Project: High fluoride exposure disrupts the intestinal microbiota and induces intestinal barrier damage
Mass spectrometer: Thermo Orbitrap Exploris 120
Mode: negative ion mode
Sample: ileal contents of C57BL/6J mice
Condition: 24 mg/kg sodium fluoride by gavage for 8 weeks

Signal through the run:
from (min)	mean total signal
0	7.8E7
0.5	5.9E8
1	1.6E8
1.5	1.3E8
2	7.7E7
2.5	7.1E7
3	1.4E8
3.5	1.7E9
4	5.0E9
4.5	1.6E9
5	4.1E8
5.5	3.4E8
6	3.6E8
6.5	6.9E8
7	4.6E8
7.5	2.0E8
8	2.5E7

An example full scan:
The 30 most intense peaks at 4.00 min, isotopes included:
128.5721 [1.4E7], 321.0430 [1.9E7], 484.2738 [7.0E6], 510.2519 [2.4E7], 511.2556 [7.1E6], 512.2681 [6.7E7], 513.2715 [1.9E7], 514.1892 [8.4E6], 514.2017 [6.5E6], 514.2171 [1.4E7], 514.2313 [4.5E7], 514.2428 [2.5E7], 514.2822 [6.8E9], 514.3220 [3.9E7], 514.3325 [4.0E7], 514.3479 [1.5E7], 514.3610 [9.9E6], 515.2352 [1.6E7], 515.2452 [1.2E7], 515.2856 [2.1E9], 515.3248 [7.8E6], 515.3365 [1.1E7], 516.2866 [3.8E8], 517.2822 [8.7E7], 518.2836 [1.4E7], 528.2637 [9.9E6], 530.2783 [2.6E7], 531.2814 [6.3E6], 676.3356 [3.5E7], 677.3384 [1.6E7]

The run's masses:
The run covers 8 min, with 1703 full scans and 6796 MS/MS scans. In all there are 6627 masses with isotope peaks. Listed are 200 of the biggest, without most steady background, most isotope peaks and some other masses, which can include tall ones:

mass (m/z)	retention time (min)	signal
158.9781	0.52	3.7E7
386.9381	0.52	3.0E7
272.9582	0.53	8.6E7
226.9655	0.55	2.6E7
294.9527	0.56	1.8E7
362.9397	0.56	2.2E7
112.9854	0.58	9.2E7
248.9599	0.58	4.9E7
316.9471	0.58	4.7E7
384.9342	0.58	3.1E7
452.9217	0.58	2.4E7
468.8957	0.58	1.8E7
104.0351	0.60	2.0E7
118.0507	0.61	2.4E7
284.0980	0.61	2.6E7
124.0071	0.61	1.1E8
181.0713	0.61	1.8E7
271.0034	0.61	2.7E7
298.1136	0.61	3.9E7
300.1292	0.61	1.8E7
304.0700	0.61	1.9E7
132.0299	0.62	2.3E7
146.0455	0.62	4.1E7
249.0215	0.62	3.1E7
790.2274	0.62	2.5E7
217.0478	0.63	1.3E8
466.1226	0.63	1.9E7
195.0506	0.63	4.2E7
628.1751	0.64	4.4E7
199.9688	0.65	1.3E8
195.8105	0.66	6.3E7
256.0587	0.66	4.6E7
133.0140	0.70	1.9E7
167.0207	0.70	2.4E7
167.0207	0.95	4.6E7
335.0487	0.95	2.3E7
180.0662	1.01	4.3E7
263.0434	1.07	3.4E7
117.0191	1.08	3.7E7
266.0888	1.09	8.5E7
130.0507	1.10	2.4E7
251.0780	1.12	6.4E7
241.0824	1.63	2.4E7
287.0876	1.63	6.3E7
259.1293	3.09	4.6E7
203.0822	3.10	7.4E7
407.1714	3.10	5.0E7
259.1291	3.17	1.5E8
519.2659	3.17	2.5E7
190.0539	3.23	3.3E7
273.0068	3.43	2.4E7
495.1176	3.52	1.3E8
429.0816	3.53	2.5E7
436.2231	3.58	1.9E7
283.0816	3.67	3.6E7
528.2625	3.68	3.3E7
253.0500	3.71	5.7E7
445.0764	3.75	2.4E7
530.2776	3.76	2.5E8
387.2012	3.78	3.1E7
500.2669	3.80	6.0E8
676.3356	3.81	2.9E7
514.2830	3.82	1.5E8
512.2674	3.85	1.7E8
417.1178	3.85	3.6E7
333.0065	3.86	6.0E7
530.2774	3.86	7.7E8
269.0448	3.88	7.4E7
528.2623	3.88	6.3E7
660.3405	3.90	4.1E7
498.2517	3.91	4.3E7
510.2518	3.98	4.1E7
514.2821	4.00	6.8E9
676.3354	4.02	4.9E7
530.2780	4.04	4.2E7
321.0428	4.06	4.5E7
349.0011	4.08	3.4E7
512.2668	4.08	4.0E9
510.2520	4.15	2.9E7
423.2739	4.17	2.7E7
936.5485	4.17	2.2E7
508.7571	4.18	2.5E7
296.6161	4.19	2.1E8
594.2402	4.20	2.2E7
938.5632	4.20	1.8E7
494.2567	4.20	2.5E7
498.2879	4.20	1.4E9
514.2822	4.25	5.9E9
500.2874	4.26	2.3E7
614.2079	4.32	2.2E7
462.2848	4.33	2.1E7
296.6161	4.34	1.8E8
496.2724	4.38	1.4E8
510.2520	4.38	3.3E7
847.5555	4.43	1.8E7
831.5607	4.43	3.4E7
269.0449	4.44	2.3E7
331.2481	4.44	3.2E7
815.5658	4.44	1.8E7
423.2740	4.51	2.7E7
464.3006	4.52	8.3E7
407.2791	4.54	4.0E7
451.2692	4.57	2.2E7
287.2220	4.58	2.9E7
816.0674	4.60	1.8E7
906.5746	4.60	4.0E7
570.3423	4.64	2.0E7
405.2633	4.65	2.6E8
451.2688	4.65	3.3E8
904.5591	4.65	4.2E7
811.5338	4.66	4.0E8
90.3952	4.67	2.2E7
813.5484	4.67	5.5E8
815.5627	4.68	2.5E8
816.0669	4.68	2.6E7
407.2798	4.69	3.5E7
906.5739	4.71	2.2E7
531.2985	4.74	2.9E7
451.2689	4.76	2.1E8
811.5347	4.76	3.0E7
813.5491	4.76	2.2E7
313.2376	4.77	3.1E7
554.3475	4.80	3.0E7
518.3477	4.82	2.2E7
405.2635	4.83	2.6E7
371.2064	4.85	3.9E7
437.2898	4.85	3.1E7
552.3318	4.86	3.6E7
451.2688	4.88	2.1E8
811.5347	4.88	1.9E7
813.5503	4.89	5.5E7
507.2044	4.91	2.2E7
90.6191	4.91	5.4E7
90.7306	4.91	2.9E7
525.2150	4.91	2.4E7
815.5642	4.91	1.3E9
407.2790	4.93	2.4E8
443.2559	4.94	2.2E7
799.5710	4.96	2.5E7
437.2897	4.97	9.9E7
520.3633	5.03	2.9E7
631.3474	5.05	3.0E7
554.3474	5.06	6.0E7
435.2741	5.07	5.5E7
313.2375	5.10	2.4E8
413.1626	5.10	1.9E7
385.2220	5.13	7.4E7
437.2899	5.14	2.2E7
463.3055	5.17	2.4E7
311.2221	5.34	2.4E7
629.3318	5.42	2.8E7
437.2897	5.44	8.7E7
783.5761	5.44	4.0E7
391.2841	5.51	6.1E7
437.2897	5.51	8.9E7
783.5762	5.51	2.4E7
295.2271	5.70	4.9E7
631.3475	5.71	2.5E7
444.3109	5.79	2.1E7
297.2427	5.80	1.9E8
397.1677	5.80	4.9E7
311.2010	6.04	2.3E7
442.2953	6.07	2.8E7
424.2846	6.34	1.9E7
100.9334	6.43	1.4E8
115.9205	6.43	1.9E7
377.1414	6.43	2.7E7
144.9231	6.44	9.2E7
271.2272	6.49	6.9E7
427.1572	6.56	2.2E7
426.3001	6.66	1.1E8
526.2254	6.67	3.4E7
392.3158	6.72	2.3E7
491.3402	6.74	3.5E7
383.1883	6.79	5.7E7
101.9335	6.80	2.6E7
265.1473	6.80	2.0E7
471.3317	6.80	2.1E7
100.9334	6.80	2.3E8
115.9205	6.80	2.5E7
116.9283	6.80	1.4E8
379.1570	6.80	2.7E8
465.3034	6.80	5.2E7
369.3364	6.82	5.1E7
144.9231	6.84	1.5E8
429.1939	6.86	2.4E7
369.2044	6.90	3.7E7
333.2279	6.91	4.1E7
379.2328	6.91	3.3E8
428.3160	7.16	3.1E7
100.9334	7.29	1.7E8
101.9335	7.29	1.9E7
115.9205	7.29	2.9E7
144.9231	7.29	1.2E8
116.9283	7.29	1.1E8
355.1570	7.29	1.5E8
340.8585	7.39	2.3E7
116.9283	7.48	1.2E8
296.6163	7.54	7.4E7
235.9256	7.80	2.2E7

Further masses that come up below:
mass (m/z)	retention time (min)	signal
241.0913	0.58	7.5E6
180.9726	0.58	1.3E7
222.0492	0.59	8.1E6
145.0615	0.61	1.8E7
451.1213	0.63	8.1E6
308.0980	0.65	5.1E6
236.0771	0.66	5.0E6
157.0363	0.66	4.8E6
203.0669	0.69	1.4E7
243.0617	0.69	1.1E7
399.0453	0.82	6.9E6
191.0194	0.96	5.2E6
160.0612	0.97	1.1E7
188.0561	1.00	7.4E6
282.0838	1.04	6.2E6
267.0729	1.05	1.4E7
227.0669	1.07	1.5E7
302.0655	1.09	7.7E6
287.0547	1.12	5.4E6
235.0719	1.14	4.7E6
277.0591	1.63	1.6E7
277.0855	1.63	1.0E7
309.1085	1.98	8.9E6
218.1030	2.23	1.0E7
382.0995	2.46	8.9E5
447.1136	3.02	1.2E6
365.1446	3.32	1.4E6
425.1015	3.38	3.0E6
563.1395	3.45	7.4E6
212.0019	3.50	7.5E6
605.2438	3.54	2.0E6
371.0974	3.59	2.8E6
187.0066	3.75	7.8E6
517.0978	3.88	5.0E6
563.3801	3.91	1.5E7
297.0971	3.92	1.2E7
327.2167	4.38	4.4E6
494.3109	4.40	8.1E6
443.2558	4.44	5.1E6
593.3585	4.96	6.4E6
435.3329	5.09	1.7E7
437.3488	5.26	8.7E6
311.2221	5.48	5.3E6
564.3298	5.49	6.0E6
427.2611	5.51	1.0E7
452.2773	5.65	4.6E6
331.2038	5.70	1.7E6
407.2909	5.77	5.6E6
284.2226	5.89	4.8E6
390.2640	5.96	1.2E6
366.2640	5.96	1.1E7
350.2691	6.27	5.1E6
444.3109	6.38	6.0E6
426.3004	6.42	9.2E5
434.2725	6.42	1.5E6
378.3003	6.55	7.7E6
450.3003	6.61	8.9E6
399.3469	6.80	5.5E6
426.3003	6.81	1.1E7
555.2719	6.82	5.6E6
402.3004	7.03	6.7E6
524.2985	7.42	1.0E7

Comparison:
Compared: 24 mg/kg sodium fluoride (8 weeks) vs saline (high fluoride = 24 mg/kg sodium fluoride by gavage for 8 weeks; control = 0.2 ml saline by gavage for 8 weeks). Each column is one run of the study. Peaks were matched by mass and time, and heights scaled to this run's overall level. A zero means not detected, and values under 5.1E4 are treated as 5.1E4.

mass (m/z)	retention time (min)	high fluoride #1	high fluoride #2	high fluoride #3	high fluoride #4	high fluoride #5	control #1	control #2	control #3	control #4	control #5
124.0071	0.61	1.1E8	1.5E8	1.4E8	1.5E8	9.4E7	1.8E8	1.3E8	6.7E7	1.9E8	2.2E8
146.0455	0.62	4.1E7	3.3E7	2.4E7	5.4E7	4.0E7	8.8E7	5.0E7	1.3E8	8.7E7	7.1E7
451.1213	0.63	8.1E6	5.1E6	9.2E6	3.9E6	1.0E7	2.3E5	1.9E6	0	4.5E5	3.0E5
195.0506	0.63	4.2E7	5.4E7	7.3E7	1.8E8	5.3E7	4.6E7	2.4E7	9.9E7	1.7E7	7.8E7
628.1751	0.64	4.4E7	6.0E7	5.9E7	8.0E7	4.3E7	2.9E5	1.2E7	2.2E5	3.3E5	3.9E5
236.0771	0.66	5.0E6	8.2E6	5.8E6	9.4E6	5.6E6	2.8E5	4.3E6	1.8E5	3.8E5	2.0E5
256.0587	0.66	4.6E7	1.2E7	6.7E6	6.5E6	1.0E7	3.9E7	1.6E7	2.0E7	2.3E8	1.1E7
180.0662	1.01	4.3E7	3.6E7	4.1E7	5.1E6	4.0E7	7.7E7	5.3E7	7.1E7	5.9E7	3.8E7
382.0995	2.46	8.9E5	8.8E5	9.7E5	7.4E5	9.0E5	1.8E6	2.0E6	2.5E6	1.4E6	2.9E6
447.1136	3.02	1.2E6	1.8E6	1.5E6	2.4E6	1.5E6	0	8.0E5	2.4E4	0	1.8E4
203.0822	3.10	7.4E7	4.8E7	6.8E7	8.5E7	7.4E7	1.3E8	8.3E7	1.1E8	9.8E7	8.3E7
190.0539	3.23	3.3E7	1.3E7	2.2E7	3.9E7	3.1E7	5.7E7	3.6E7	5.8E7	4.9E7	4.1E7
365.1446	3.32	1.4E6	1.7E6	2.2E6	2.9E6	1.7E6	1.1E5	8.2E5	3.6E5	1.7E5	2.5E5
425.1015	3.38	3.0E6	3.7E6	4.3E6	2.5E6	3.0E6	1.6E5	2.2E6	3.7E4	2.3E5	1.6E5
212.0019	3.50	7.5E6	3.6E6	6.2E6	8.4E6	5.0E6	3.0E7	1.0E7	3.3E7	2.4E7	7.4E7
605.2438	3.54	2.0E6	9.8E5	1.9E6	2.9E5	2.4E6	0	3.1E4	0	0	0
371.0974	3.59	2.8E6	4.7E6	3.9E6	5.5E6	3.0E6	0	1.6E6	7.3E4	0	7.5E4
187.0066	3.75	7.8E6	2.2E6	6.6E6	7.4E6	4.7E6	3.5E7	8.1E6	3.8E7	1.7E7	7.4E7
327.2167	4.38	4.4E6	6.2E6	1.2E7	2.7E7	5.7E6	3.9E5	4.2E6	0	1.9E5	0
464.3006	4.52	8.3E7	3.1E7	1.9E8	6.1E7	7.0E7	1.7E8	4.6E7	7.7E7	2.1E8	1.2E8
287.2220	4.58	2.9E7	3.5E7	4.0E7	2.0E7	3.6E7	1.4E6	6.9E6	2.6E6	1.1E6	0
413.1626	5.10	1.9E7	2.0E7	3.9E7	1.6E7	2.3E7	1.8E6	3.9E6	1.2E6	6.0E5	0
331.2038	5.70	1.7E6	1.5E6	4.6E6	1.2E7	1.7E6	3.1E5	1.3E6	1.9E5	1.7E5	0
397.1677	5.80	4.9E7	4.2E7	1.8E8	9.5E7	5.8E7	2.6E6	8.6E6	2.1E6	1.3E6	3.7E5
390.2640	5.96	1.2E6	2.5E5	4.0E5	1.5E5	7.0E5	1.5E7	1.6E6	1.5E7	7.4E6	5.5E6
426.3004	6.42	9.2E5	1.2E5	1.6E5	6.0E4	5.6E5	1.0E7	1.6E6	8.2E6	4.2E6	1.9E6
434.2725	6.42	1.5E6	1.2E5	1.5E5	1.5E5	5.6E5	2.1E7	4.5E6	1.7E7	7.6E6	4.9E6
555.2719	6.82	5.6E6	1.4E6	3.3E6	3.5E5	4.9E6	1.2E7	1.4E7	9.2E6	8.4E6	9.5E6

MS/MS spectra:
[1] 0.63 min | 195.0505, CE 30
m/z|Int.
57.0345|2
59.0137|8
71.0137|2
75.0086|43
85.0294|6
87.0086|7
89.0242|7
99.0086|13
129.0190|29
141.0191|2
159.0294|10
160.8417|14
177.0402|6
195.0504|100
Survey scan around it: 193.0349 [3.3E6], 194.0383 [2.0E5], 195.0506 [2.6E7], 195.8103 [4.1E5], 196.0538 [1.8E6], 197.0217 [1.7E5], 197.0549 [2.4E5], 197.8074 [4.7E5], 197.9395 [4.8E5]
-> Formula C6H12O7, ion [M-H]-. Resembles Gluconic acid (O=C(O)C(O)C(O)C(O)C(O)CO) but not peak for peak; possibly an isomer.
Assigned peaks: 195.0504 = C6H11O7- (precursor); 177.0402 = C6H9O6- (H2O lost); 159.0294 = C6H7O5- (2 H2O lost); 129.0190 = C5H5O4-; 99.0086 = C4H3O3-; 89.0242 = C3H5O3-; 87.0086 = C3H3O3-; 85.0294 = C4H5O2-; 75.0086 = C2H3O3-; 71.0137 = C3H3O2-; 59.0137 = C2H3O2-; 57.0345 = C3H5O-

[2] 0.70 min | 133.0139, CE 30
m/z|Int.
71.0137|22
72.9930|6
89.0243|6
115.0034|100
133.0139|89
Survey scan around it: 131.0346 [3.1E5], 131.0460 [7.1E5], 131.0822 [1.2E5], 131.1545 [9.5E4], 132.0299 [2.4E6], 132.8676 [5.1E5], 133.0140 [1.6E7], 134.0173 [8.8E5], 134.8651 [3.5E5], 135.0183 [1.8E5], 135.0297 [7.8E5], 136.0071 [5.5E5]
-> [M-H]- of Malic acid (C4H6O5); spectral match. O=C(O)CC(O)C(=O)O.
Assigned peaks: 133.0139 = C4H5O5- (precursor); 115.0034 = C4H3O4- (H2O lost); 89.0243 = C3H5O3- (CO2 lost); 72.9930 = C2HO3- (C2H4O2 lost); 71.0137 = C3H3O2- (CH2O3 lost)

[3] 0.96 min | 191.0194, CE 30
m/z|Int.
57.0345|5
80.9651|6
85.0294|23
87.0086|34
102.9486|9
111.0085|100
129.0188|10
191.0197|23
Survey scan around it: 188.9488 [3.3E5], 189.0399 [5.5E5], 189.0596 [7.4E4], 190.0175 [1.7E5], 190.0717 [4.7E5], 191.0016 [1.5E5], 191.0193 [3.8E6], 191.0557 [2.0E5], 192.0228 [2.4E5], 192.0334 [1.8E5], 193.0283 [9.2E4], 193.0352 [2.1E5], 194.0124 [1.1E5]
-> [M-H]- of Citric acid (C6H8O7); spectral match. C(=O)(O)C(O)(CC(=O)O)CC(=O)O.
Assigned peaks: 191.0197 = C6H7O7- (precursor); 129.0188 = C5H5O4- (CH2O3 lost); 111.0085 = C5H3O3- (CH4O4 lost); 87.0086 = C3H3O3-; 85.0294 = C4H5O2-; 57.0345 = C3H5O-

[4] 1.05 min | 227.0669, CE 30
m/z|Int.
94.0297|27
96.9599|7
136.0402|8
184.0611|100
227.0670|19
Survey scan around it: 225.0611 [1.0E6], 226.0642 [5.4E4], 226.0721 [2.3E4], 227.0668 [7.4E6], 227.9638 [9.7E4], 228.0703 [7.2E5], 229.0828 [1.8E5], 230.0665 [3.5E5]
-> Neutral formula C9H12N2O5 ([M-H]-); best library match deoxyuridine, SMILES O=c1nc(O)ccn1C1CC(O)C(CO)O1.
Assigned peaks: 227.0670 = C9H11N2O5- (precursor); 184.0611 = C8H10NO4- (HNCO lost); 136.0402 = C7H6NO2- (C2H5NO3 lost); 94.0297 = C5H4NO-

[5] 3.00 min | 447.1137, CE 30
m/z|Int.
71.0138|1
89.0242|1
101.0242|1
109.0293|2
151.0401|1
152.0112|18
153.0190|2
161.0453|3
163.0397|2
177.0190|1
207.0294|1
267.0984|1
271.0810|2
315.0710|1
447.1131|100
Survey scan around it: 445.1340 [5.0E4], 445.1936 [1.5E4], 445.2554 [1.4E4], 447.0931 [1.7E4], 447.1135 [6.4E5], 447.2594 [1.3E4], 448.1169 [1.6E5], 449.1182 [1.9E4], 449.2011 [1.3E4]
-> Tentatively O=C(O)c1cc(OC2OC(CO)C(O)C(O)C2OC2OCC(O)(CO)C2O)ccc1O or a related isomer (C18H24O13, [M-H]-). Confidence 0.51.
Candidates for C18H24O13 [M-H]-, with the chance of each: O=C(O)c1cc(OC2OC(CO)C(O)C(O)C2OC2OCC(O)(CO)C2O)ccc1O: 0.34; other: 0.66
Assigned peaks: 447.1131 = C18H23O13- (precursor); 315.0710 = C13H15O9-; 271.0810 = C12H15O7-; 207.0294 = C10H7O5-; 177.0190 = C9H5O4-; 163.0397 = C9H7O3-; 161.0453 = C6H9O5-; 153.0190 = C7H5O4-; 152.0112 = C7H4O4-•; 151.0401 = C8H7O3-; 109.0293 = C6H5O2-; 101.0242 = C4H5O3-; 89.0242 = C3H5O3-; 71.0138 = C3H3O2-

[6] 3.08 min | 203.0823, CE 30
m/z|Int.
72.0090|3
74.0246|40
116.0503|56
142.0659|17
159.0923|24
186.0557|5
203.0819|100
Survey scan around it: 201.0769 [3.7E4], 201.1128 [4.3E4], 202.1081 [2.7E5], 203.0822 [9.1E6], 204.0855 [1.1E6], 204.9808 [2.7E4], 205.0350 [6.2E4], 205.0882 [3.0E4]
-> Neutral formula C11H12N2O2 ([M-H]-); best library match Tryptophan, SMILES NC(Cc1c[nH]c2ccccc12)C(=O)O.
Assigned peaks: 203.0819 = C11H11N2O2- (precursor); 186.0557 = C11H8NO2- (NH3 lost); 159.0923 = C10H11N2- (CO2 lost); 142.0659 = C10H8N- (CH3NO2 lost); 116.0503 = C8H6N- (C3H5NO2 lost); 74.0246 = C2H4NO2- glycinate; 72.0090 = C2H2NO2-

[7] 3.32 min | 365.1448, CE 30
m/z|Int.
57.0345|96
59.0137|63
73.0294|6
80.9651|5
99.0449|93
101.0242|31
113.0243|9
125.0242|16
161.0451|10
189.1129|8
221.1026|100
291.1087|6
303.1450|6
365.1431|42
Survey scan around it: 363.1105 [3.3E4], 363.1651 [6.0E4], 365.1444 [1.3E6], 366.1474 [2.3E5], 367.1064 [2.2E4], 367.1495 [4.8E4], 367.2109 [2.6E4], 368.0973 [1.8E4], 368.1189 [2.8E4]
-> Tentatively CC(C)OC1OC(COC(=O)CC(C)(O)CC(=O)O)C(O)C(O)C1O or a related isomer (C15H26O10, [M-H]-). Confidence 0.51.
Candidates for C15H26O10 [M-H]-, with the chance of each: CC(C)OC1OC(COC(=O)CC(C)(O)CC(=O)O)C(O)C(O)C1O: 0.26; CC(C)OC1OC(CO)C(OC(=O)CC(C)(O)CC(=O)O)C(O)C1O: 0.08; other: 0.66
Assigned peaks: 365.1431 = C15H25O10- (precursor); 303.1450 = C14H23O7- (CH2O3 lost); 291.1087 = C12H19O8- (C3H6O2 lost); 221.1026 = C9H17O6-; 189.1129 = C9H17O4-; 161.0451 = C6H9O5-; 125.0242 = C6H5O3-; 113.0243 = C5H5O3-; 101.0242 = C4H5O3-; 99.0449 = C5H7O2-; 73.0294 = C3H5O2-; 59.0137 = C2H3O2-; 57.0345 = C3H5O-

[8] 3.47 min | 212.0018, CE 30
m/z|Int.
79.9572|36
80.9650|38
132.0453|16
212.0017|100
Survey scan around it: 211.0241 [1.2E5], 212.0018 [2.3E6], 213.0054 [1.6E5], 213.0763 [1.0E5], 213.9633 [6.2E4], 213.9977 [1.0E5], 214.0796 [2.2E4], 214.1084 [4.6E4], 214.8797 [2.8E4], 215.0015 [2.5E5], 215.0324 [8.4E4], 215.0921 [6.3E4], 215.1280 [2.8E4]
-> [M-H]- of C8H7NO4S; best candidate, uncertain: Indoxyl sulfate, O=S(=O)(O)Oc1c[nH]c2ccccc12. Confidence 0.65. Likely class: Organic sulfuric acids and derivatives.
Candidates for C8H7NO4S [M-H]-, with the chance of each: Indoxyl sulfate, O=S(=O)(O)Oc1c[nH]c2ccccc12: 0.65; O=S(=O)(O)Oc1ccc2[nH]ccc2c1 (in silico): 0.03; other: 0.32
Assigned peaks: 212.0017 = C8H6NO4S- (precursor); 132.0453 = C8H6NO- (SO3 lost); 80.9650 = HO3S-

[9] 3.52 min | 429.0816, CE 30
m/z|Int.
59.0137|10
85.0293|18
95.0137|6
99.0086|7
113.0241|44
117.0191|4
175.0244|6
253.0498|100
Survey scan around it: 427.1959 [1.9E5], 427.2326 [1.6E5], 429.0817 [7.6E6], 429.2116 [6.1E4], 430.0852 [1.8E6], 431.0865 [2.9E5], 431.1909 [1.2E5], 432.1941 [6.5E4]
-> [M-H]- of 3,4,5-trihydroxy-6-(5-hydroxy-4-oxo-2-phenylchromen-7-yl)oxyoxane-2-carboxylic acid (C21H18O10); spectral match. O=C(O)C1OC(Oc2cc(O)c3c(=O)cc(-c4ccccc4)oc3c2)C(O)C(O)C1O No standard was run, so an isomer is possible.
Assigned peaks: 253.0498 = C15H9O4-; 175.0244 = C6H7O6-; 117.0191 = C4H5O4-; 113.0241 = C5H5O3-; 99.0086 = C4H3O3-; 95.0137 = C5H3O2-; 85.0293 = C4H5O2-; 59.0137 = C2H3O2-

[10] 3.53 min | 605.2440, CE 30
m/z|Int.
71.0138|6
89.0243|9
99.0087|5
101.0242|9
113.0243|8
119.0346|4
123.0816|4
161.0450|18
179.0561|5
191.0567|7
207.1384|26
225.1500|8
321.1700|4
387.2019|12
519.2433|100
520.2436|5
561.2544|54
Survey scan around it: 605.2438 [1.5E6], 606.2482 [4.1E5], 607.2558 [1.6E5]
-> Tentatively CC(CCC1C(CO)=CC(=O)CC1(C)C)OC1OC(COC(=O)CC(=O)O)C(O)C(O)C1OC1OCC(O)(CO)C1O or a related isomer (C27H42O15, [M-H]-). Confidence 0.51.
Candidates for C27H42O15 [M-H]-, with the chance of each: CC(CCC1C(CO)=CC(=O)CC1(C)C)OC1OC(COC(=O)CC(=O)O)C(O)C(O)C1OC1OCC(O)(CO)C1O: 0.26; other: 0.74
Assigned peaks: 561.2544 = C26H41O13- (CO2 lost); 519.2433 = C24H39O12- (C3H2O3 lost); 387.2019 = C19H31O8-; 321.1700 = C18H25O5-; 225.1500 = C13H21O3-; 207.1384 = C13H19O2-; 191.0567 = C7H11O6-; 179.0561 = C6H11O6-; 161.0450 = C6H9O5-; 123.0816 = C8H11O-; 119.0346 = C4H7O4-; 113.0243 = C5H5O3-; 101.0242 = C4H5O3-; 99.0087 = C4H3O3-; 89.0243 = C3H5O3-; 71.0138 = C3H3O2-

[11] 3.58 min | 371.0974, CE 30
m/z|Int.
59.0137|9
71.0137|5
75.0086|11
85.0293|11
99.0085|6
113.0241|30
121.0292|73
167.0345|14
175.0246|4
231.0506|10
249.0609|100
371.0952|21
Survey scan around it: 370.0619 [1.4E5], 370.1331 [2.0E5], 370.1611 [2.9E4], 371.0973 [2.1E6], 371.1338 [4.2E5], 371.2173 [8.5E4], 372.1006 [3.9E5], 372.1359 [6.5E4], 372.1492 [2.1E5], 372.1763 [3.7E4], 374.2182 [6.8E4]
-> [M-H]-, C16H20O10, O=C(OCC(O)COC1OC(C(=O)O)C(O)C(O)C1O)c1ccccc1, 6-(3-benzoyloxy-2-hydroxypropoxy)-3,4,5-trihydroxyoxane-2-carboxylic acid [level 2] A positional isomer or stereoisomer could give the same spectrum.
Assigned peaks: 371.0952 = C16H19O10- (precursor); 249.0609 = C9H13O8-; 231.0506 = C9H11O7-; 175.0246 = C6H7O6-; 121.0292 = C7H5O2-; 113.0241 = C5H5O3-; 99.0085 = C4H3O3-; 85.0293 = C4H5O2-; 75.0086 = C2H3O3-; 71.0137 = C3H3O2-; 59.0137 = C2H3O2-

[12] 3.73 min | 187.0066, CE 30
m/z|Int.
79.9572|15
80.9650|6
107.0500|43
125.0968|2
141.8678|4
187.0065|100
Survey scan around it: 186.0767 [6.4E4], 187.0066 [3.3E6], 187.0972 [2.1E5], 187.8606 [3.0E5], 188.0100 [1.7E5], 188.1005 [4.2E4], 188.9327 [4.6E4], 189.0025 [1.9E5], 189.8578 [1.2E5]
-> Likely p-Cresol sulfate, Cc1ccc(OS(=O)(=O)O)cc1 (C7H8O4S, [M-H]-). Confidence 0.73.
Candidates for C7H8O4S [M-H]-, with the chance of each: p-Cresol sulfate, Cc1ccc(OS(=O)(=O)O)cc1: 0.73; o-cresol sulfate, Cc1ccccc1OS(=O)(=O)O: 0.05; other: 0.22
Assigned peaks: 187.0065 = C7H7O4S- (precursor); 107.0500 = C7H7O- (SO3 lost); 80.9650 = HO3S-

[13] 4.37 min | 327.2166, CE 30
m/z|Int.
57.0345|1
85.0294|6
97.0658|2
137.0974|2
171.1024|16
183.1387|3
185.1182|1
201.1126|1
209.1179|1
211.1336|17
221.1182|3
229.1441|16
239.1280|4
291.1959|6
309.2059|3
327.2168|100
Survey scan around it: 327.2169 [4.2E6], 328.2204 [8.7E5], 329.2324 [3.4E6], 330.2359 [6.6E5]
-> Lipid FA 18:2;O3 (C18H32O5, [M-H]-), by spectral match.
Assigned peaks: 327.2168 = C18H31O5- (precursor); 291.1959 = C18H27O3- (2 H2O lost); 239.1280 = C13H19O4- (C5H12O lost); 229.1441 = C12H21O4- (C6H10O lost); 211.1336 = C12H19O3-; 209.1179 = C12H17O3-; 185.1182 = C10H17O3-; 183.1387 = C11H19O2-; 171.1024 = C9H15O3-; 137.0974 = C9H13O-; 97.0658 = C6H9O-; 85.0294 = C4H5O2-

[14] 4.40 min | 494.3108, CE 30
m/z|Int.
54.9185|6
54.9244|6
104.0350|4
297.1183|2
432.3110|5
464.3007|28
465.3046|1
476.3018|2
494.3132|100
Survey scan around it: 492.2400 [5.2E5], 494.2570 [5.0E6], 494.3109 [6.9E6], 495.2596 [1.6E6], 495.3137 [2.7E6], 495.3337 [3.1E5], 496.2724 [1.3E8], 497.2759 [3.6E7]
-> [M-H]- of C27H45NO7: Ser-CA, CC(CCC(=O)NC(CO)C(=O)O)C1CCC2C3C(O)CC4CC(O)CCC4(C)C3CC(O)C12C, or an isomer much like it. Confidence 0.90.
Assigned peaks: 494.3132 = C27H44NO7- (precursor); 476.3018 = C27H42NO6- (H2O lost); 464.3007 = C26H42NO6- (CH2O lost); 432.3110 = C26H42NO4- (CH2O3 lost); 104.0350 = C3H6NO3-

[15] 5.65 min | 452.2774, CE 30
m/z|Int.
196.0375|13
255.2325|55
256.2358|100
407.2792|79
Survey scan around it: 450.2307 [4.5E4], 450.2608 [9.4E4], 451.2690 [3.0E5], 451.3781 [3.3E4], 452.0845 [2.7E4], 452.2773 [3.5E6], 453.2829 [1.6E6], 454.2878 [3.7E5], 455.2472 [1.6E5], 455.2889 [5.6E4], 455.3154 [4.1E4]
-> [M-H]- of LPE 16:0, C21H44NO7P (rule-based lipid annotation).
Assigned peaks: 255.2325 = C16H31O2-; 196.0375 = C5H11NO5P-

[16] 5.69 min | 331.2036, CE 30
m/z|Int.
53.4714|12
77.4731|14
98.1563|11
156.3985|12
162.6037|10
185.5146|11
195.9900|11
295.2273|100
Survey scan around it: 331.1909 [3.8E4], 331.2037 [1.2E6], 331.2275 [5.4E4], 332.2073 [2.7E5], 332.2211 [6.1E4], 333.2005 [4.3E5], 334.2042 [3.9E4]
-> Tentatively the lipid FA 18:2;O (C18H32O3, [M+Cl]-). This scan alone may not settle the call. Confidence 0.54.
Assigned peaks: 295.2273 = C18H31O3- (HCl lost)

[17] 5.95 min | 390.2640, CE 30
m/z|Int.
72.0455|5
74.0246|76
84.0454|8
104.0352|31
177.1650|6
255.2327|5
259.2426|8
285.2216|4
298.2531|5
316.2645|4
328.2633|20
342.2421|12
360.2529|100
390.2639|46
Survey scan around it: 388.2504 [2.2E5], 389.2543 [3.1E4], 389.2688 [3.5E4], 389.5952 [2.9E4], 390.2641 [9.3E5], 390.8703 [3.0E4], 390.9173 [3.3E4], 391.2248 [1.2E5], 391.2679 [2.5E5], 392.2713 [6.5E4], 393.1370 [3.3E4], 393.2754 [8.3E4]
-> Tentatively the lipid FA 20:4 amide of serine (C23H37NO4, [M-H]-). Confidence 0.67.
Assigned peaks: 390.2639 = C23H36NO4- (precursor); 360.2529 = C22H34NO3- (CH2O lost); 328.2633 = C22H34NO- (CH2O3 lost); 316.2645 = C21H34NO- (C2H2O3 lost); 298.2531 = C21H32N- (C2H4O4 lost); 285.2216 = C20H29O-; 259.2426 = C19H31-; 255.2327 = C16H31O2-; 177.1650 = C13H21-; 104.0352 = C3H6NO3-; 84.0454 = C4H6NO-; 74.0246 = C2H4NO2-; 72.0455 = C3H6NO-

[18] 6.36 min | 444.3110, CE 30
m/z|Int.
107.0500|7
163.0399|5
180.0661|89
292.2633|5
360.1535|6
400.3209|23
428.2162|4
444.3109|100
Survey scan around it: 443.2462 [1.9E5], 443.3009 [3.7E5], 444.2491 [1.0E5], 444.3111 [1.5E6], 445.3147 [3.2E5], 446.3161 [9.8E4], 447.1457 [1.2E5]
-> Tentatively the lipid FA 18:1 amide of tyrosine (C27H43NO4, [M-H]-). Confidence 0.63.
Assigned peaks: 444.3109 = C27H42NO4- (precursor); 400.3209 = C26H42NO2- (CO2 lost); 292.2633 = C19H34NO-; 180.0661 = C9H10NO3-; 163.0399 = C9H7O3-; 107.0500 = C7H7O-

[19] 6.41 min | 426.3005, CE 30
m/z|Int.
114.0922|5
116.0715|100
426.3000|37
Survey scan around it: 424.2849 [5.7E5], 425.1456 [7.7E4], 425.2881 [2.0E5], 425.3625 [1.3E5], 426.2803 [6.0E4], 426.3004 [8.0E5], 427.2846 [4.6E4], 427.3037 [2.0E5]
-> Lipid FA 22:6 amide of valine (C27H41NO3, [M-H]-); chains and positions are not fixed. Confidence 0.91.
Assigned peaks: 426.3000 = C27H40NO3- (precursor); 116.0715 = C5H10NO2-; 114.0922 = C6H12NO-

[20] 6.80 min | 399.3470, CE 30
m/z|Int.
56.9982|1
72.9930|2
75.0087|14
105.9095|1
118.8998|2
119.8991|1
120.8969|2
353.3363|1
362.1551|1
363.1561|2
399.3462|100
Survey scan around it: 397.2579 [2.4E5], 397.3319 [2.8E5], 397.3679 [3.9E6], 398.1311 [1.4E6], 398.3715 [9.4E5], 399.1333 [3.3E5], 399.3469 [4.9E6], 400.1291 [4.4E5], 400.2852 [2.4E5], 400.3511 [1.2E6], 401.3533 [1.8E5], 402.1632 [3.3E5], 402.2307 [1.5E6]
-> [M-H]- of C24H48O4; probably 2,3-dihydroxytetracosanoic acid, CCCCCCCCCCCCCCCCCCCCCC(O)C(O)C(=O)O or a near isomer. Confidence 0.74.
Assigned peaks: 399.3462 = C24H47O4- (precursor); 75.0087 = C2H3O3-; 72.9930 = C2HO3-; 56.9982 = C2HO2-

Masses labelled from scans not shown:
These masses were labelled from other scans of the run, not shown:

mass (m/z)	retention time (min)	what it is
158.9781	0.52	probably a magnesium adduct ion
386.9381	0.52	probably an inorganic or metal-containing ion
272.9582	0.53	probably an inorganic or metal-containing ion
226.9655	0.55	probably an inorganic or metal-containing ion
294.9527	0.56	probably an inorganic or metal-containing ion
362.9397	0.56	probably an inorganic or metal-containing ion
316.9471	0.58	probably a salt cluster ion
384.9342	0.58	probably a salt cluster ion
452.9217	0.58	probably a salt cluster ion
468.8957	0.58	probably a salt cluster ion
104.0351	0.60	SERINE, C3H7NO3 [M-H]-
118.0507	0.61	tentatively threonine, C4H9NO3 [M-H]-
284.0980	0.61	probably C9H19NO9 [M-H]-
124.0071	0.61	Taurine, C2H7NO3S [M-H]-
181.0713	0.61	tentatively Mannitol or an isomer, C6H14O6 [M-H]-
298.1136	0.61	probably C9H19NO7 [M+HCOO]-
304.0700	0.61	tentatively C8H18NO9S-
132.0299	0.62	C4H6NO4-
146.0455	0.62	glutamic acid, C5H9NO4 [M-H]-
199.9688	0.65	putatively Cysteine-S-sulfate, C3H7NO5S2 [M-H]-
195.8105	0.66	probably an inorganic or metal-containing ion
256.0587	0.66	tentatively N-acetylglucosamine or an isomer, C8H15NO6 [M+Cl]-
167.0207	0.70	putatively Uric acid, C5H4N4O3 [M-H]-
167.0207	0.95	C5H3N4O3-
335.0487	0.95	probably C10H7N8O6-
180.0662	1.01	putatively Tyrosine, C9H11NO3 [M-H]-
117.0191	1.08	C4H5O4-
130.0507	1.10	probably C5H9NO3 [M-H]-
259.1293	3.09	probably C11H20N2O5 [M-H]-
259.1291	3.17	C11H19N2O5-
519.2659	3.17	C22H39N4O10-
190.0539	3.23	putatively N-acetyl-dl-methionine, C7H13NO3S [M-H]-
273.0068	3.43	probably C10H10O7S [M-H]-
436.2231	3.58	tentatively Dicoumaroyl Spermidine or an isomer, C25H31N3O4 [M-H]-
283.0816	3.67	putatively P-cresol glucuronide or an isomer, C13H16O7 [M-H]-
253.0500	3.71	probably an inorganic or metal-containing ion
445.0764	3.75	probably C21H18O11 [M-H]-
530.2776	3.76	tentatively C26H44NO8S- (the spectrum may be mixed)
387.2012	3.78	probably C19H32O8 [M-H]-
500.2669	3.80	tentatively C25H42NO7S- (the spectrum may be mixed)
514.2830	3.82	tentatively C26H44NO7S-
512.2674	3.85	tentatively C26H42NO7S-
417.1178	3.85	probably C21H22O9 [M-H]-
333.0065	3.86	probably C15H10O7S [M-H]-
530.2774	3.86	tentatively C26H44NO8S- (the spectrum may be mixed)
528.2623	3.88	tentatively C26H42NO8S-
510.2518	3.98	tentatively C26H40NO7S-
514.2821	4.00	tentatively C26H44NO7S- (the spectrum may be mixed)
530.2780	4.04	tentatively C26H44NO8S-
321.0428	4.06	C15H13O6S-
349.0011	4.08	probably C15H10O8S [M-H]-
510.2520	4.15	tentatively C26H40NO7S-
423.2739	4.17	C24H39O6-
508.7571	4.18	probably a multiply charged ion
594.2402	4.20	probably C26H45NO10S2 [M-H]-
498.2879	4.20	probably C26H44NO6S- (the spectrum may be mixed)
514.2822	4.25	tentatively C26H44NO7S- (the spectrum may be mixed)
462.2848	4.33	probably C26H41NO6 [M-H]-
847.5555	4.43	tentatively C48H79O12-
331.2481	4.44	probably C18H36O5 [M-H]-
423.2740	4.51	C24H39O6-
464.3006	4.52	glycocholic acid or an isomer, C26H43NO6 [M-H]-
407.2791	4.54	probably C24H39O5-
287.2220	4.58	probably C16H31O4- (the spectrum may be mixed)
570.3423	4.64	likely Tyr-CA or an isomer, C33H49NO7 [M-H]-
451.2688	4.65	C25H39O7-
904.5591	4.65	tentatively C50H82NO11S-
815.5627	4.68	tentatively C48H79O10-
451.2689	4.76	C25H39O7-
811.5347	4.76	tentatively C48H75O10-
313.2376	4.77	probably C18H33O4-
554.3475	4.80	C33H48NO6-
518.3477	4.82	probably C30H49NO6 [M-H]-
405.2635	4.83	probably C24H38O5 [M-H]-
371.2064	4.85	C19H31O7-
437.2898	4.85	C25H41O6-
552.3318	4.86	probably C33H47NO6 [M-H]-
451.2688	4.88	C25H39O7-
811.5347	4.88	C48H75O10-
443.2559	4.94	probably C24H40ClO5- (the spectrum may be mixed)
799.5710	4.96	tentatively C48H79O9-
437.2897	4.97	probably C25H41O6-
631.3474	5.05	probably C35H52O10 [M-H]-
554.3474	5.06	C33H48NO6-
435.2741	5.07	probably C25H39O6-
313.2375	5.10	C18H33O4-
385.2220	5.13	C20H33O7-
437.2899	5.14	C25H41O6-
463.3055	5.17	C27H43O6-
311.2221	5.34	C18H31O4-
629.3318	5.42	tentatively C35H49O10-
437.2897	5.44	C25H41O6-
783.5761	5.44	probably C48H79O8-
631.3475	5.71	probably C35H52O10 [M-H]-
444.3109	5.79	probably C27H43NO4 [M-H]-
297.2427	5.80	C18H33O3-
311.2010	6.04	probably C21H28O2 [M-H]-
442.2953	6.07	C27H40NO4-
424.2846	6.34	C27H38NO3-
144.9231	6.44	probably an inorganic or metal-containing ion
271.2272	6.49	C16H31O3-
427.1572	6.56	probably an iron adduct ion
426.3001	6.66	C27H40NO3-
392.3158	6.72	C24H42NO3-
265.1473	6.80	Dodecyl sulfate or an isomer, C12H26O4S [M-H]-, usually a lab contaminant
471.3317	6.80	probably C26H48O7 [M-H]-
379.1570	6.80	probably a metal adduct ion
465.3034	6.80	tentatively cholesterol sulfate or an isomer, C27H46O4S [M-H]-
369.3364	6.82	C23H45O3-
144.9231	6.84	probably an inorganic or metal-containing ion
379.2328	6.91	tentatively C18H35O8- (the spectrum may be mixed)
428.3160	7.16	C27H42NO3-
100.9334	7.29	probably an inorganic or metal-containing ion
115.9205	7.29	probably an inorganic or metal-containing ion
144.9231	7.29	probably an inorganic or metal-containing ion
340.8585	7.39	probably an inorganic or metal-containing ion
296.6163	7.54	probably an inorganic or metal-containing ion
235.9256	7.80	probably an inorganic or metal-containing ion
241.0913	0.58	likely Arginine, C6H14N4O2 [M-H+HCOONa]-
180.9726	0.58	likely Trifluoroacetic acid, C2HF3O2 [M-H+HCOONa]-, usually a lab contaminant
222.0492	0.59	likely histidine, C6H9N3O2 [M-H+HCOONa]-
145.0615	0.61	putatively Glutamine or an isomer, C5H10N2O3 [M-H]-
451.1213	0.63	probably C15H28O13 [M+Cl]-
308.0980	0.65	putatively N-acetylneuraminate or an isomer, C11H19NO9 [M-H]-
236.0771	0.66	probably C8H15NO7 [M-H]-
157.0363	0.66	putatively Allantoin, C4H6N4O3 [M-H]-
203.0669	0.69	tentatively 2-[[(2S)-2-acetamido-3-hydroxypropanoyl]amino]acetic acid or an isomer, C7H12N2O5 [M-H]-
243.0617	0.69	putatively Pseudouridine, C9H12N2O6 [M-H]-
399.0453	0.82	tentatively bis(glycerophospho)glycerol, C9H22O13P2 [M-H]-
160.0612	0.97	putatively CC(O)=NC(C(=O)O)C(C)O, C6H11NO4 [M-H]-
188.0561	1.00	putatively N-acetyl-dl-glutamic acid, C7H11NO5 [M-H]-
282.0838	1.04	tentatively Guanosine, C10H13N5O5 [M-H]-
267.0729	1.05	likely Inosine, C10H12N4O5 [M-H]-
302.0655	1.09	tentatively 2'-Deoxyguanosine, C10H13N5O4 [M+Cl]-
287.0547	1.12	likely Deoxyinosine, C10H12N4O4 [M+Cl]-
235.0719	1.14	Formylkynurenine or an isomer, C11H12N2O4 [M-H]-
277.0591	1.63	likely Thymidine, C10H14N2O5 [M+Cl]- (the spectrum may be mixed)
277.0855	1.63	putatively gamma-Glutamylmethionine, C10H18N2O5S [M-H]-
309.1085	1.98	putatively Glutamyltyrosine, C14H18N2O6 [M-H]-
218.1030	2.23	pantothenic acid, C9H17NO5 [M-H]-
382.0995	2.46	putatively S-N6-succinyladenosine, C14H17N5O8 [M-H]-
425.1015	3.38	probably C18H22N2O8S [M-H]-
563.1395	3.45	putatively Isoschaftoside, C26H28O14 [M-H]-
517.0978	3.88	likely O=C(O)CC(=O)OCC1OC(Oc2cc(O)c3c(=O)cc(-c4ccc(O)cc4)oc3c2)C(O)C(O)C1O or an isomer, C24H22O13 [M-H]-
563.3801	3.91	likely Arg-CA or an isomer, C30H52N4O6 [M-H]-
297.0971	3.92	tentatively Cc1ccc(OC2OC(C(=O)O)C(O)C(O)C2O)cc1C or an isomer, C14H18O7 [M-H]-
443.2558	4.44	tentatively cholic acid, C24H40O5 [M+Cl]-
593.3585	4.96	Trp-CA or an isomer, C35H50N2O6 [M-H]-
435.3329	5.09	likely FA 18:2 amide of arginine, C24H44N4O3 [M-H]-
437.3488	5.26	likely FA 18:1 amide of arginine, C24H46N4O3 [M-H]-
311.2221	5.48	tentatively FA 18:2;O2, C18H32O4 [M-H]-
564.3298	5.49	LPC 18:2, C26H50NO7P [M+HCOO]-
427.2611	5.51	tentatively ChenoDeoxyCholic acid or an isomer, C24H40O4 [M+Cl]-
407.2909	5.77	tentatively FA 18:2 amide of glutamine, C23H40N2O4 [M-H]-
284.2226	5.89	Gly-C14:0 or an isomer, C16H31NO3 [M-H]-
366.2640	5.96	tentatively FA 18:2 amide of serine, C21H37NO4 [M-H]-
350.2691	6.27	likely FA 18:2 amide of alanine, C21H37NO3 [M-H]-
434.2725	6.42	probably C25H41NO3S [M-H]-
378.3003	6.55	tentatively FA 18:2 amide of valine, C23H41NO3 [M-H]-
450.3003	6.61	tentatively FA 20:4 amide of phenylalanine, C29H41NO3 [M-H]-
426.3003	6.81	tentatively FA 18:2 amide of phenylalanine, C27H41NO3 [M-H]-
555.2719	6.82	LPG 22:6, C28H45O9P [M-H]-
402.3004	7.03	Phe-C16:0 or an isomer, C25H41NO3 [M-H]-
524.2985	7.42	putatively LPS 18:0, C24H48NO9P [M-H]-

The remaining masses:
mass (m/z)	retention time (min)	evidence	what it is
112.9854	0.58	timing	probably [M-H]- of the molecule that gives 180.9726 (likely Trifluoroacetic acid), usually a lab contaminant
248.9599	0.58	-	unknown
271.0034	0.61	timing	probably [2M+Na-2H]- of the molecule that gives 124.0071 (Taurine)
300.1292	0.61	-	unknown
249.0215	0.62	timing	probably [2M-H]- of the molecule that gives 124.0071 (Taurine)
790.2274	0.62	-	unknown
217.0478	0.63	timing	probably [M+Cl]- of the molecule that gives 181.0713 (tentatively Mannitol or an isomer)
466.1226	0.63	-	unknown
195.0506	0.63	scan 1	tentatively Gluconic acid or an isomer, C6H12O7 [M-H]-
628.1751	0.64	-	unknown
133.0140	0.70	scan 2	putatively Malic acid, C4H6O5 [M-H]-
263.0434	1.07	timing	probably [M+Cl]- of the molecule that gives 227.0669 (putatively deoxyuridine)
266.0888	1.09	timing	probably [M-H]- of the molecule that gives 302.0655 (tentatively 2'-Deoxyguanosine)
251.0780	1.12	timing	probably [M-H]- of the molecule that gives 287.0547 (likely Deoxyinosine)
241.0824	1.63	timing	probably [M-H]- of the molecule that gives 277.0591 (likely Thymidine)
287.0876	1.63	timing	probably [M+HCOO]- of the molecule that gives 277.0591 (likely Thymidine)
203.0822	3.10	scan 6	putatively Tryptophan, C11H12N2O2 [M-H]-
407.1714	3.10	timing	probably [2M-H]- of the molecule that gives 203.0822 (putatively Tryptophan)
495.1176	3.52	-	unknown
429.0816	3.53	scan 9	putatively 3,4,5-trihydroxy-6-(5-hydroxy-4-oxo-2-phenylchromen-7-yl)oxyoxane-2-carboxylic acid or an isomer, C21H18O10 [M-H]-
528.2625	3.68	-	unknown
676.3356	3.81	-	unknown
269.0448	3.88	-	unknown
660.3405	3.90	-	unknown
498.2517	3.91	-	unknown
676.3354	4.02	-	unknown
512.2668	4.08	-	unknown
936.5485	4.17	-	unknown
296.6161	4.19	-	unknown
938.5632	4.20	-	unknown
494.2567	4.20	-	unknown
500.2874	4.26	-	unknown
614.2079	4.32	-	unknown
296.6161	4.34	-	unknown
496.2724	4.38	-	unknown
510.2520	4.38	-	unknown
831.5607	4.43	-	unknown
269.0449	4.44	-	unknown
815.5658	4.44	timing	probably [2M-H]- of the molecule that gives 443.2558 (tentatively cholic acid)
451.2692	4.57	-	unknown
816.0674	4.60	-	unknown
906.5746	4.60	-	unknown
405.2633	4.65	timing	probably [M-H]- of the molecule that gives 451.2688 (C24H38O5)
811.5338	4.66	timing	probably [2M-H]- of the molecule that gives 451.2688 (C24H38O5)
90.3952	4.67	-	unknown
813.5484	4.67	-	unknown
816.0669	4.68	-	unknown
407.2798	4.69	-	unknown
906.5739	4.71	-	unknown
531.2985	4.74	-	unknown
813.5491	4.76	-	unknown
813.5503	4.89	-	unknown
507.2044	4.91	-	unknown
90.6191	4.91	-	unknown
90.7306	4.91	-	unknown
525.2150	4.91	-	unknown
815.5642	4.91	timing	probably [2M-H]- of the molecule that gives 443.2559 (C24H40O5)
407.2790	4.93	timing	probably [M-H]- of the molecule that gives 443.2559 (C24H40O5)
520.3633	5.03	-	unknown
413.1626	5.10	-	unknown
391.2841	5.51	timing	probably [M-H]- of the molecule that gives 427.2611 (tentatively ChenoDeoxyCholic acid or an isomer)
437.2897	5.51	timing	probably [M+HCOO]- of the molecule that gives 427.2611 (tentatively ChenoDeoxyCholic acid or an isomer)
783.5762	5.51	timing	probably [2M-H]- of the molecule that gives 427.2611 (tentatively ChenoDeoxyCholic acid or an isomer)
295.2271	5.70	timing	probably [M-H]- of the molecule that gives 331.2038 (tentatively FA 18:2;O)
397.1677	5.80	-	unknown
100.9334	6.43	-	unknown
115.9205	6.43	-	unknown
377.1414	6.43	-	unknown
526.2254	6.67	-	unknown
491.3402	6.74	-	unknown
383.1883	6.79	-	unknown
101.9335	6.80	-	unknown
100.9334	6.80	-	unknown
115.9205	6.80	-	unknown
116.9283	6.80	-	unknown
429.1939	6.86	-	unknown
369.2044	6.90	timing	probably [M+Cl]- of the molecule that gives 379.2328 (tentatively C17H34O6)
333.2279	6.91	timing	probably [M-H]- of the molecule that gives 379.2328 (tentatively C17H34O6)
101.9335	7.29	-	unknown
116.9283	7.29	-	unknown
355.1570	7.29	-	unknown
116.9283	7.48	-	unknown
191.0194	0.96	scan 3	putatively Citric acid, C6H8O7 [M-H]-
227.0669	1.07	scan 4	putatively deoxyuridine, C9H12N2O5 [M-H]-
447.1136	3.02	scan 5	tentatively O=C(O)c1cc(OC2OC(CO)C(O)C(O)C2OC2OCC(O)(CO)C2O)ccc1O or an isomer, C18H24O13 [M-H]-
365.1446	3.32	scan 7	tentatively CC(C)OC1OC(COC(=O)CC(C)(O)CC(=O)O)C(O)C(O)C1O or an isomer, C15H26O10 [M-H]-
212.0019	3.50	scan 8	tentatively Indoxyl sulfate, C8H7NO4S [M-H]-
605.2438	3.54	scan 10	tentatively CC(CCC1C(CO)=CC(=O)CC1(C)C)OC1OC(COC(=O)CC(=O)O)C(O)C(O)C1OC1OCC(O)(CO)C1O or an isomer, C27H42O15 [M-H]-
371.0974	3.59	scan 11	putatively 6-(3-benzoyloxy-2-hydroxypropoxy)-3,4,5-trihydroxyoxane-2-carboxylic acid or an isomer, C16H20O10 [M-H]-
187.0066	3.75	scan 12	likely p-Cresol sulfate, C7H8O4S [M-H]-
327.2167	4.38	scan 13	putatively FA 18:2;O3, C18H32O5 [M-H]-
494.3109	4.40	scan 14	Ser-CA or an isomer, C27H45NO7 [M-H]-
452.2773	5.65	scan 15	LPE 16:0, C21H44NO7P [M-H]-
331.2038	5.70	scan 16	tentatively FA 18:2;O, C18H32O3 [M+Cl]-
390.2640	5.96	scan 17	tentatively FA 20:4 amide of serine, C23H37NO4 [M-H]-
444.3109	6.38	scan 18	tentatively FA 18:1 amide of tyrosine, C27H43NO4 [M-H]-
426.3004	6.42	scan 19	FA 22:6 amide of valine, C27H41NO3 [M-H]-
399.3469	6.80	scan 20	likely 2,3-dihydroxytetracosanoic acid or an isomer, C24H48O4 [M-H]-

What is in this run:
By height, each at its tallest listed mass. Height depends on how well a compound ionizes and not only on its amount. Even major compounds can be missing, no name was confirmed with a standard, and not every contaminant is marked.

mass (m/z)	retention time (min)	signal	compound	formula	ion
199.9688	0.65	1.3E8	putatively Cysteine-S-sulfate	C3H7NO5S2	[M-H]-
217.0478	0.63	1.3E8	tentatively Mannitol or an isomer	C6H14O6	probably [M+Cl]-
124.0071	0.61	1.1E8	Taurine	C2H7NO3S	[M-H]-
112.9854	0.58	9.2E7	likely Trifluoroacetic acid, usually a lab contaminant	C2HF3O2	probably [M-H]-
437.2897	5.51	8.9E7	tentatively ChenoDeoxyCholic acid or an isomer	C24H40O4	probably [M+HCOO]-
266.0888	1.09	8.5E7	tentatively 2'-Deoxyguanosine	C10H13N5O4	probably [M-H]-
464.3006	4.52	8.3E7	glycocholic acid or an isomer	C26H43NO6	[M-H]-
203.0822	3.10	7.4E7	putatively Tryptophan	C11H12N2O2	[M-H]-
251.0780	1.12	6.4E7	likely Deoxyinosine	C10H12N4O4	probably [M-H]-
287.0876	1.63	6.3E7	likely Thymidine (the spectrum may be mixed)	C10H14N2O5	probably [M+HCOO]-
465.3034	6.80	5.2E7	tentatively cholesterol sulfate or an isomer	C27H46O4S	[M-H]-
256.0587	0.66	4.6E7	tentatively N-acetylglucosamine or an isomer	C8H15NO6	[M+Cl]-
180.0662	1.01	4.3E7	putatively Tyrosine	C9H11NO3	[M-H]-
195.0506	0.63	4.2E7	tentatively Gluconic acid or an isomer	C6H12O7	[M-H]-
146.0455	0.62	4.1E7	glutamic acid	C5H9NO4	[M-H]-
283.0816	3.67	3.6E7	putatively P-cresol glucuronide or an isomer	C13H16O7	[M-H]-
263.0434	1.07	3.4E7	putatively deoxyuridine	C9H12N2O5	probably [M+Cl]-
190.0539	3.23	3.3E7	putatively N-acetyl-dl-methionine	C7H13NO3S	[M-H]-
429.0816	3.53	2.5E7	putatively 3,4,5-trihydroxy-6-(5-hydroxy-4-oxo-2-phenylchromen-7-yl)oxyoxane-2-carboxylic acid or an isomer	C21H18O10	[M-H]-
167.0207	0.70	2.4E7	putatively Uric acid	C5H4N4O3	[M-H]-
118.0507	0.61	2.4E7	tentatively threonine	C4H9NO3	[M-H]-
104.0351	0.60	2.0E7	SERINE	C3H7NO3	[M-H]-
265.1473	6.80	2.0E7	Dodecyl sulfate or an isomer, usually a lab contaminant	C12H26O4S	[M-H]-
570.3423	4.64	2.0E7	likely Tyr-CA or an isomer	C33H49NO7	[M-H]-
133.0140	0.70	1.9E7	putatively Malic acid	C4H6O5	[M-H]-
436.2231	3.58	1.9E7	tentatively Dicoumaroyl Spermidine or an isomer	C25H31N3O4	[M-H]-
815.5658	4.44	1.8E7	tentatively cholic acid	C24H40O5	probably [2M-H]-
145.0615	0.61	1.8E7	putatively Glutamine or an isomer	C5H10N2O3	[M-H]-
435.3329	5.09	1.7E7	likely FA 18:2 amide of arginine	C24H44N4O3	[M-H]-
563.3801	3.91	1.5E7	likely Arg-CA or an isomer	C30H52N4O6	[M-H]-
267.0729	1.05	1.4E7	likely Inosine	C10H12N4O5	[M-H]-
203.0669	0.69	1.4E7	tentatively 2-[[(2S)-2-acetamido-3-hydroxypropanoyl]amino]acetic acid or an isomer	C7H12N2O5	[M-H]-
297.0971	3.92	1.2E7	tentatively Cc1ccc(OC2OC(C(=O)O)C(O)C(O)C2O)cc1C or an isomer	C14H18O7	[M-H]-
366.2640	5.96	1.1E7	tentatively FA 18:2 amide of serine	C21H37NO4	[M-H]-
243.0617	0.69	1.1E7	putatively Pseudouridine	C9H12N2O6	[M-H]-
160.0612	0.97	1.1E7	putatively CC(O)=NC(C(=O)O)C(C)O	C6H11NO4	[M-H]-
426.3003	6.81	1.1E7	tentatively FA 18:2 amide of phenylalanine	C27H41NO3	[M-H]-
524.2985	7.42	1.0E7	putatively LPS 18:0	C24H48NO9P	[M-H]-
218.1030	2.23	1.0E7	pantothenic acid	C9H17NO5	[M-H]-
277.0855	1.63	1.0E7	putatively gamma-Glutamylmethionine	C10H18N2O5S	[M-H]-
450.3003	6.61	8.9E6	tentatively FA 20:4 amide of phenylalanine	C29H41NO3	[M-H]-
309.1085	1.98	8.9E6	putatively Glutamyltyrosine	C14H18N2O6	[M-H]-
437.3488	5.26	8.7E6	likely FA 18:1 amide of arginine	C24H46N4O3	[M-H]-
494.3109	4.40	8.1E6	Ser-CA or an isomer	C27H45NO7	[M-H]-
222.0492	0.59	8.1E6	likely histidine	C6H9N3O2	[M-H+HCOONa]-
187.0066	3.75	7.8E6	likely p-Cresol sulfate	C7H8O4S	[M-H]-
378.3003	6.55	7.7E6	tentatively FA 18:2 amide of valine	C23H41NO3	[M-H]-
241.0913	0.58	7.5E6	likely Arginine	C6H14N4O2	[M-H+HCOONa]-
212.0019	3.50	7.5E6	tentatively Indoxyl sulfate	C8H7NO4S	[M-H]-
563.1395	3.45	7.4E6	putatively Isoschaftoside	C26H28O14	[M-H]-
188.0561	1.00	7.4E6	putatively N-acetyl-dl-glutamic acid	C7H11NO5	[M-H]-
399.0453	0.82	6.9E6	tentatively bis(glycerophospho)glycerol	C9H22O13P2	[M-H]-
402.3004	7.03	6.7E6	Phe-C16:0 or an isomer	C25H41NO3	[M-H]-
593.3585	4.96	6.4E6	Trp-CA or an isomer	C35H50N2O6	[M-H]-
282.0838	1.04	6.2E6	tentatively Guanosine	C10H13N5O5	[M-H]-
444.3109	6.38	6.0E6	tentatively FA 18:1 amide of tyrosine	C27H43NO4	[M-H]-
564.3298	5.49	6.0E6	LPC 18:2	C26H50NO7P	[M+HCOO]-
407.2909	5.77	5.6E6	tentatively FA 18:2 amide of glutamine	C23H40N2O4	[M-H]-
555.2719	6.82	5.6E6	LPG 22:6	C28H45O9P	[M-H]-
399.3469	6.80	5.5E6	likely 2,3-dihydroxytetracosanoic acid or an isomer	C24H48O4	[M-H]-
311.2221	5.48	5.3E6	tentatively FA 18:2;O2	C18H32O4	[M-H]-
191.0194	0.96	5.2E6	putatively Citric acid	C6H8O7	[M-H]-
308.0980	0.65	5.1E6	putatively N-acetylneuraminate or an isomer	C11H19NO9	[M-H]-
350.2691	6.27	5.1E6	likely FA 18:2 amide of alanine	C21H37NO3	[M-H]-
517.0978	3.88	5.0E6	likely O=C(O)CC(=O)OCC1OC(Oc2cc(O)c3c(=O)cc(-c4ccc(O)cc4)oc3c2)C(O)C(O)C1O or an isomer	C24H22O13	[M-H]-
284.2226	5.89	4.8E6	Gly-C14:0 or an isomer	C16H31NO3	[M-H]-
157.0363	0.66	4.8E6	putatively Allantoin	C4H6N4O3	[M-H]-
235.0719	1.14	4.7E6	Formylkynurenine or an isomer	C11H12N2O4	[M-H]-
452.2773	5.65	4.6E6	LPE 16:0	C21H44NO7P	[M-H]-
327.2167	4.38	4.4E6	putatively FA 18:2;O3	C18H32O5	[M-H]-

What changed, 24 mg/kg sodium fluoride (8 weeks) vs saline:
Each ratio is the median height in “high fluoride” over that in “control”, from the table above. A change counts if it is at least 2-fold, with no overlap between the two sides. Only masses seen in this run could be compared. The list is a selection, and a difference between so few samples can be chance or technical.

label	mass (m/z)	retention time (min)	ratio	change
unknown	628.1751	0.64	180	up in high fluoride
putatively 6-(3-benzoyloxy-2-hydroxypropoxy)-3,4,5-trihydroxyoxane-2-carboxylic acid or an isomer, C16H20O10 [M-H]-	371.0974	3.59	53	up in high fluoride
tentatively CC(CCC1C(CO)=CC(=O)CC1(C)C)OC1OC(COC(=O)CC(=O)O)C(O)C(O)C1OC1OCC(O)(CO)C1O or an isomer, C27H42O15 [M-H]-	605.2438	3.54	over 37	up in high fluoride
putatively FA 18:2;O3, C18H32O5 [M-H]-	327.2167	4.38	33	up in high fluoride
tentatively O=C(O)c1cc(OC2OC(CO)C(O)C(O)C2OC2OCC(O)(CO)C2O)ccc1O or an isomer, C18H24O13 [M-H]-	447.1136	3.02	over 29	up in high fluoride
unknown	397.1677	5.80	28	up in high fluoride
probably C15H28O13 [M+Cl]-	451.1213	0.63	27	up in high fluoride
probably C16H31O4- (the spectrum may be mixed)	287.2220	4.58	25	up in high fluoride
probably C8H15NO7 [M-H]-	236.0771	0.66	21	up in high fluoride
probably C18H22N2O8S [M-H]-	425.1015	3.38	19	up in high fluoride
unknown	413.1626	5.10	17	up in high fluoride
tentatively FA 18:2;O, C18H32O3 [M+Cl]-	331.2038	5.70	8.9	up in high fluoride
tentatively CC(C)OC1OC(COC(=O)CC(C)(O)CC(=O)O)C(O)C(O)C1O or an isomer, C15H26O10 [M-H]-	365.1446	3.32	6.8	up in high fluoride
tentatively Gluconic acid or an isomer, C6H12O7 [M-H]-	195.0506	0.63	1.2	no clear difference
Taurine, C2H7NO3S [M-H]-	124.0071	0.61	0.78	no clear difference
putatively Tryptophan, C11H12N2O2 [M-H]-	203.0822	3.10	0.76	no clear difference
putatively Tyrosine, C9H11NO3 [M-H]-	180.0662	1.01	0.68	no clear difference
putatively N-acetyl-dl-methionine, C7H13NO3S [M-H]-	190.0539	3.23	0.63	no clear difference
glycocholic acid or an isomer, C26H43NO6 [M-H]-	464.3006	4.52	0.58	no clear difference
tentatively N-acetylglucosamine or an isomer, C8H15NO6 [M+Cl]-	256.0587	0.66	0.5	no clear difference
glutamic acid, C5H9NO4 [M-H]-	146.0455	0.62	0.46	no clear difference
putatively S-N6-succinyladenosine, C14H17N5O8 [M-H]-	382.0995	2.46	0.45	down in high fluoride
LPG 22:6, C28H45O9P [M-H]-	555.2719	6.82	0.35	down in high fluoride
tentatively Indoxyl sulfate, C8H7NO4S [M-H]-	212.0019	3.50	0.21	down in high fluoride
likely p-Cresol sulfate, C7H8O4S [M-H]-	187.0066	3.75	0.19	down in high fluoride
tentatively FA 20:4 amide of serine, C23H37NO4 [M-H]-	390.2640	5.96	0.054	down in high fluoride
FA 22:6 amide of valine, C27H41NO3 [M-H]-	426.3004	6.42	0.038	down in high fluoride
probably C25H41NO3S [M-H]-	434.2725	6.42	0.02	down in high fluoride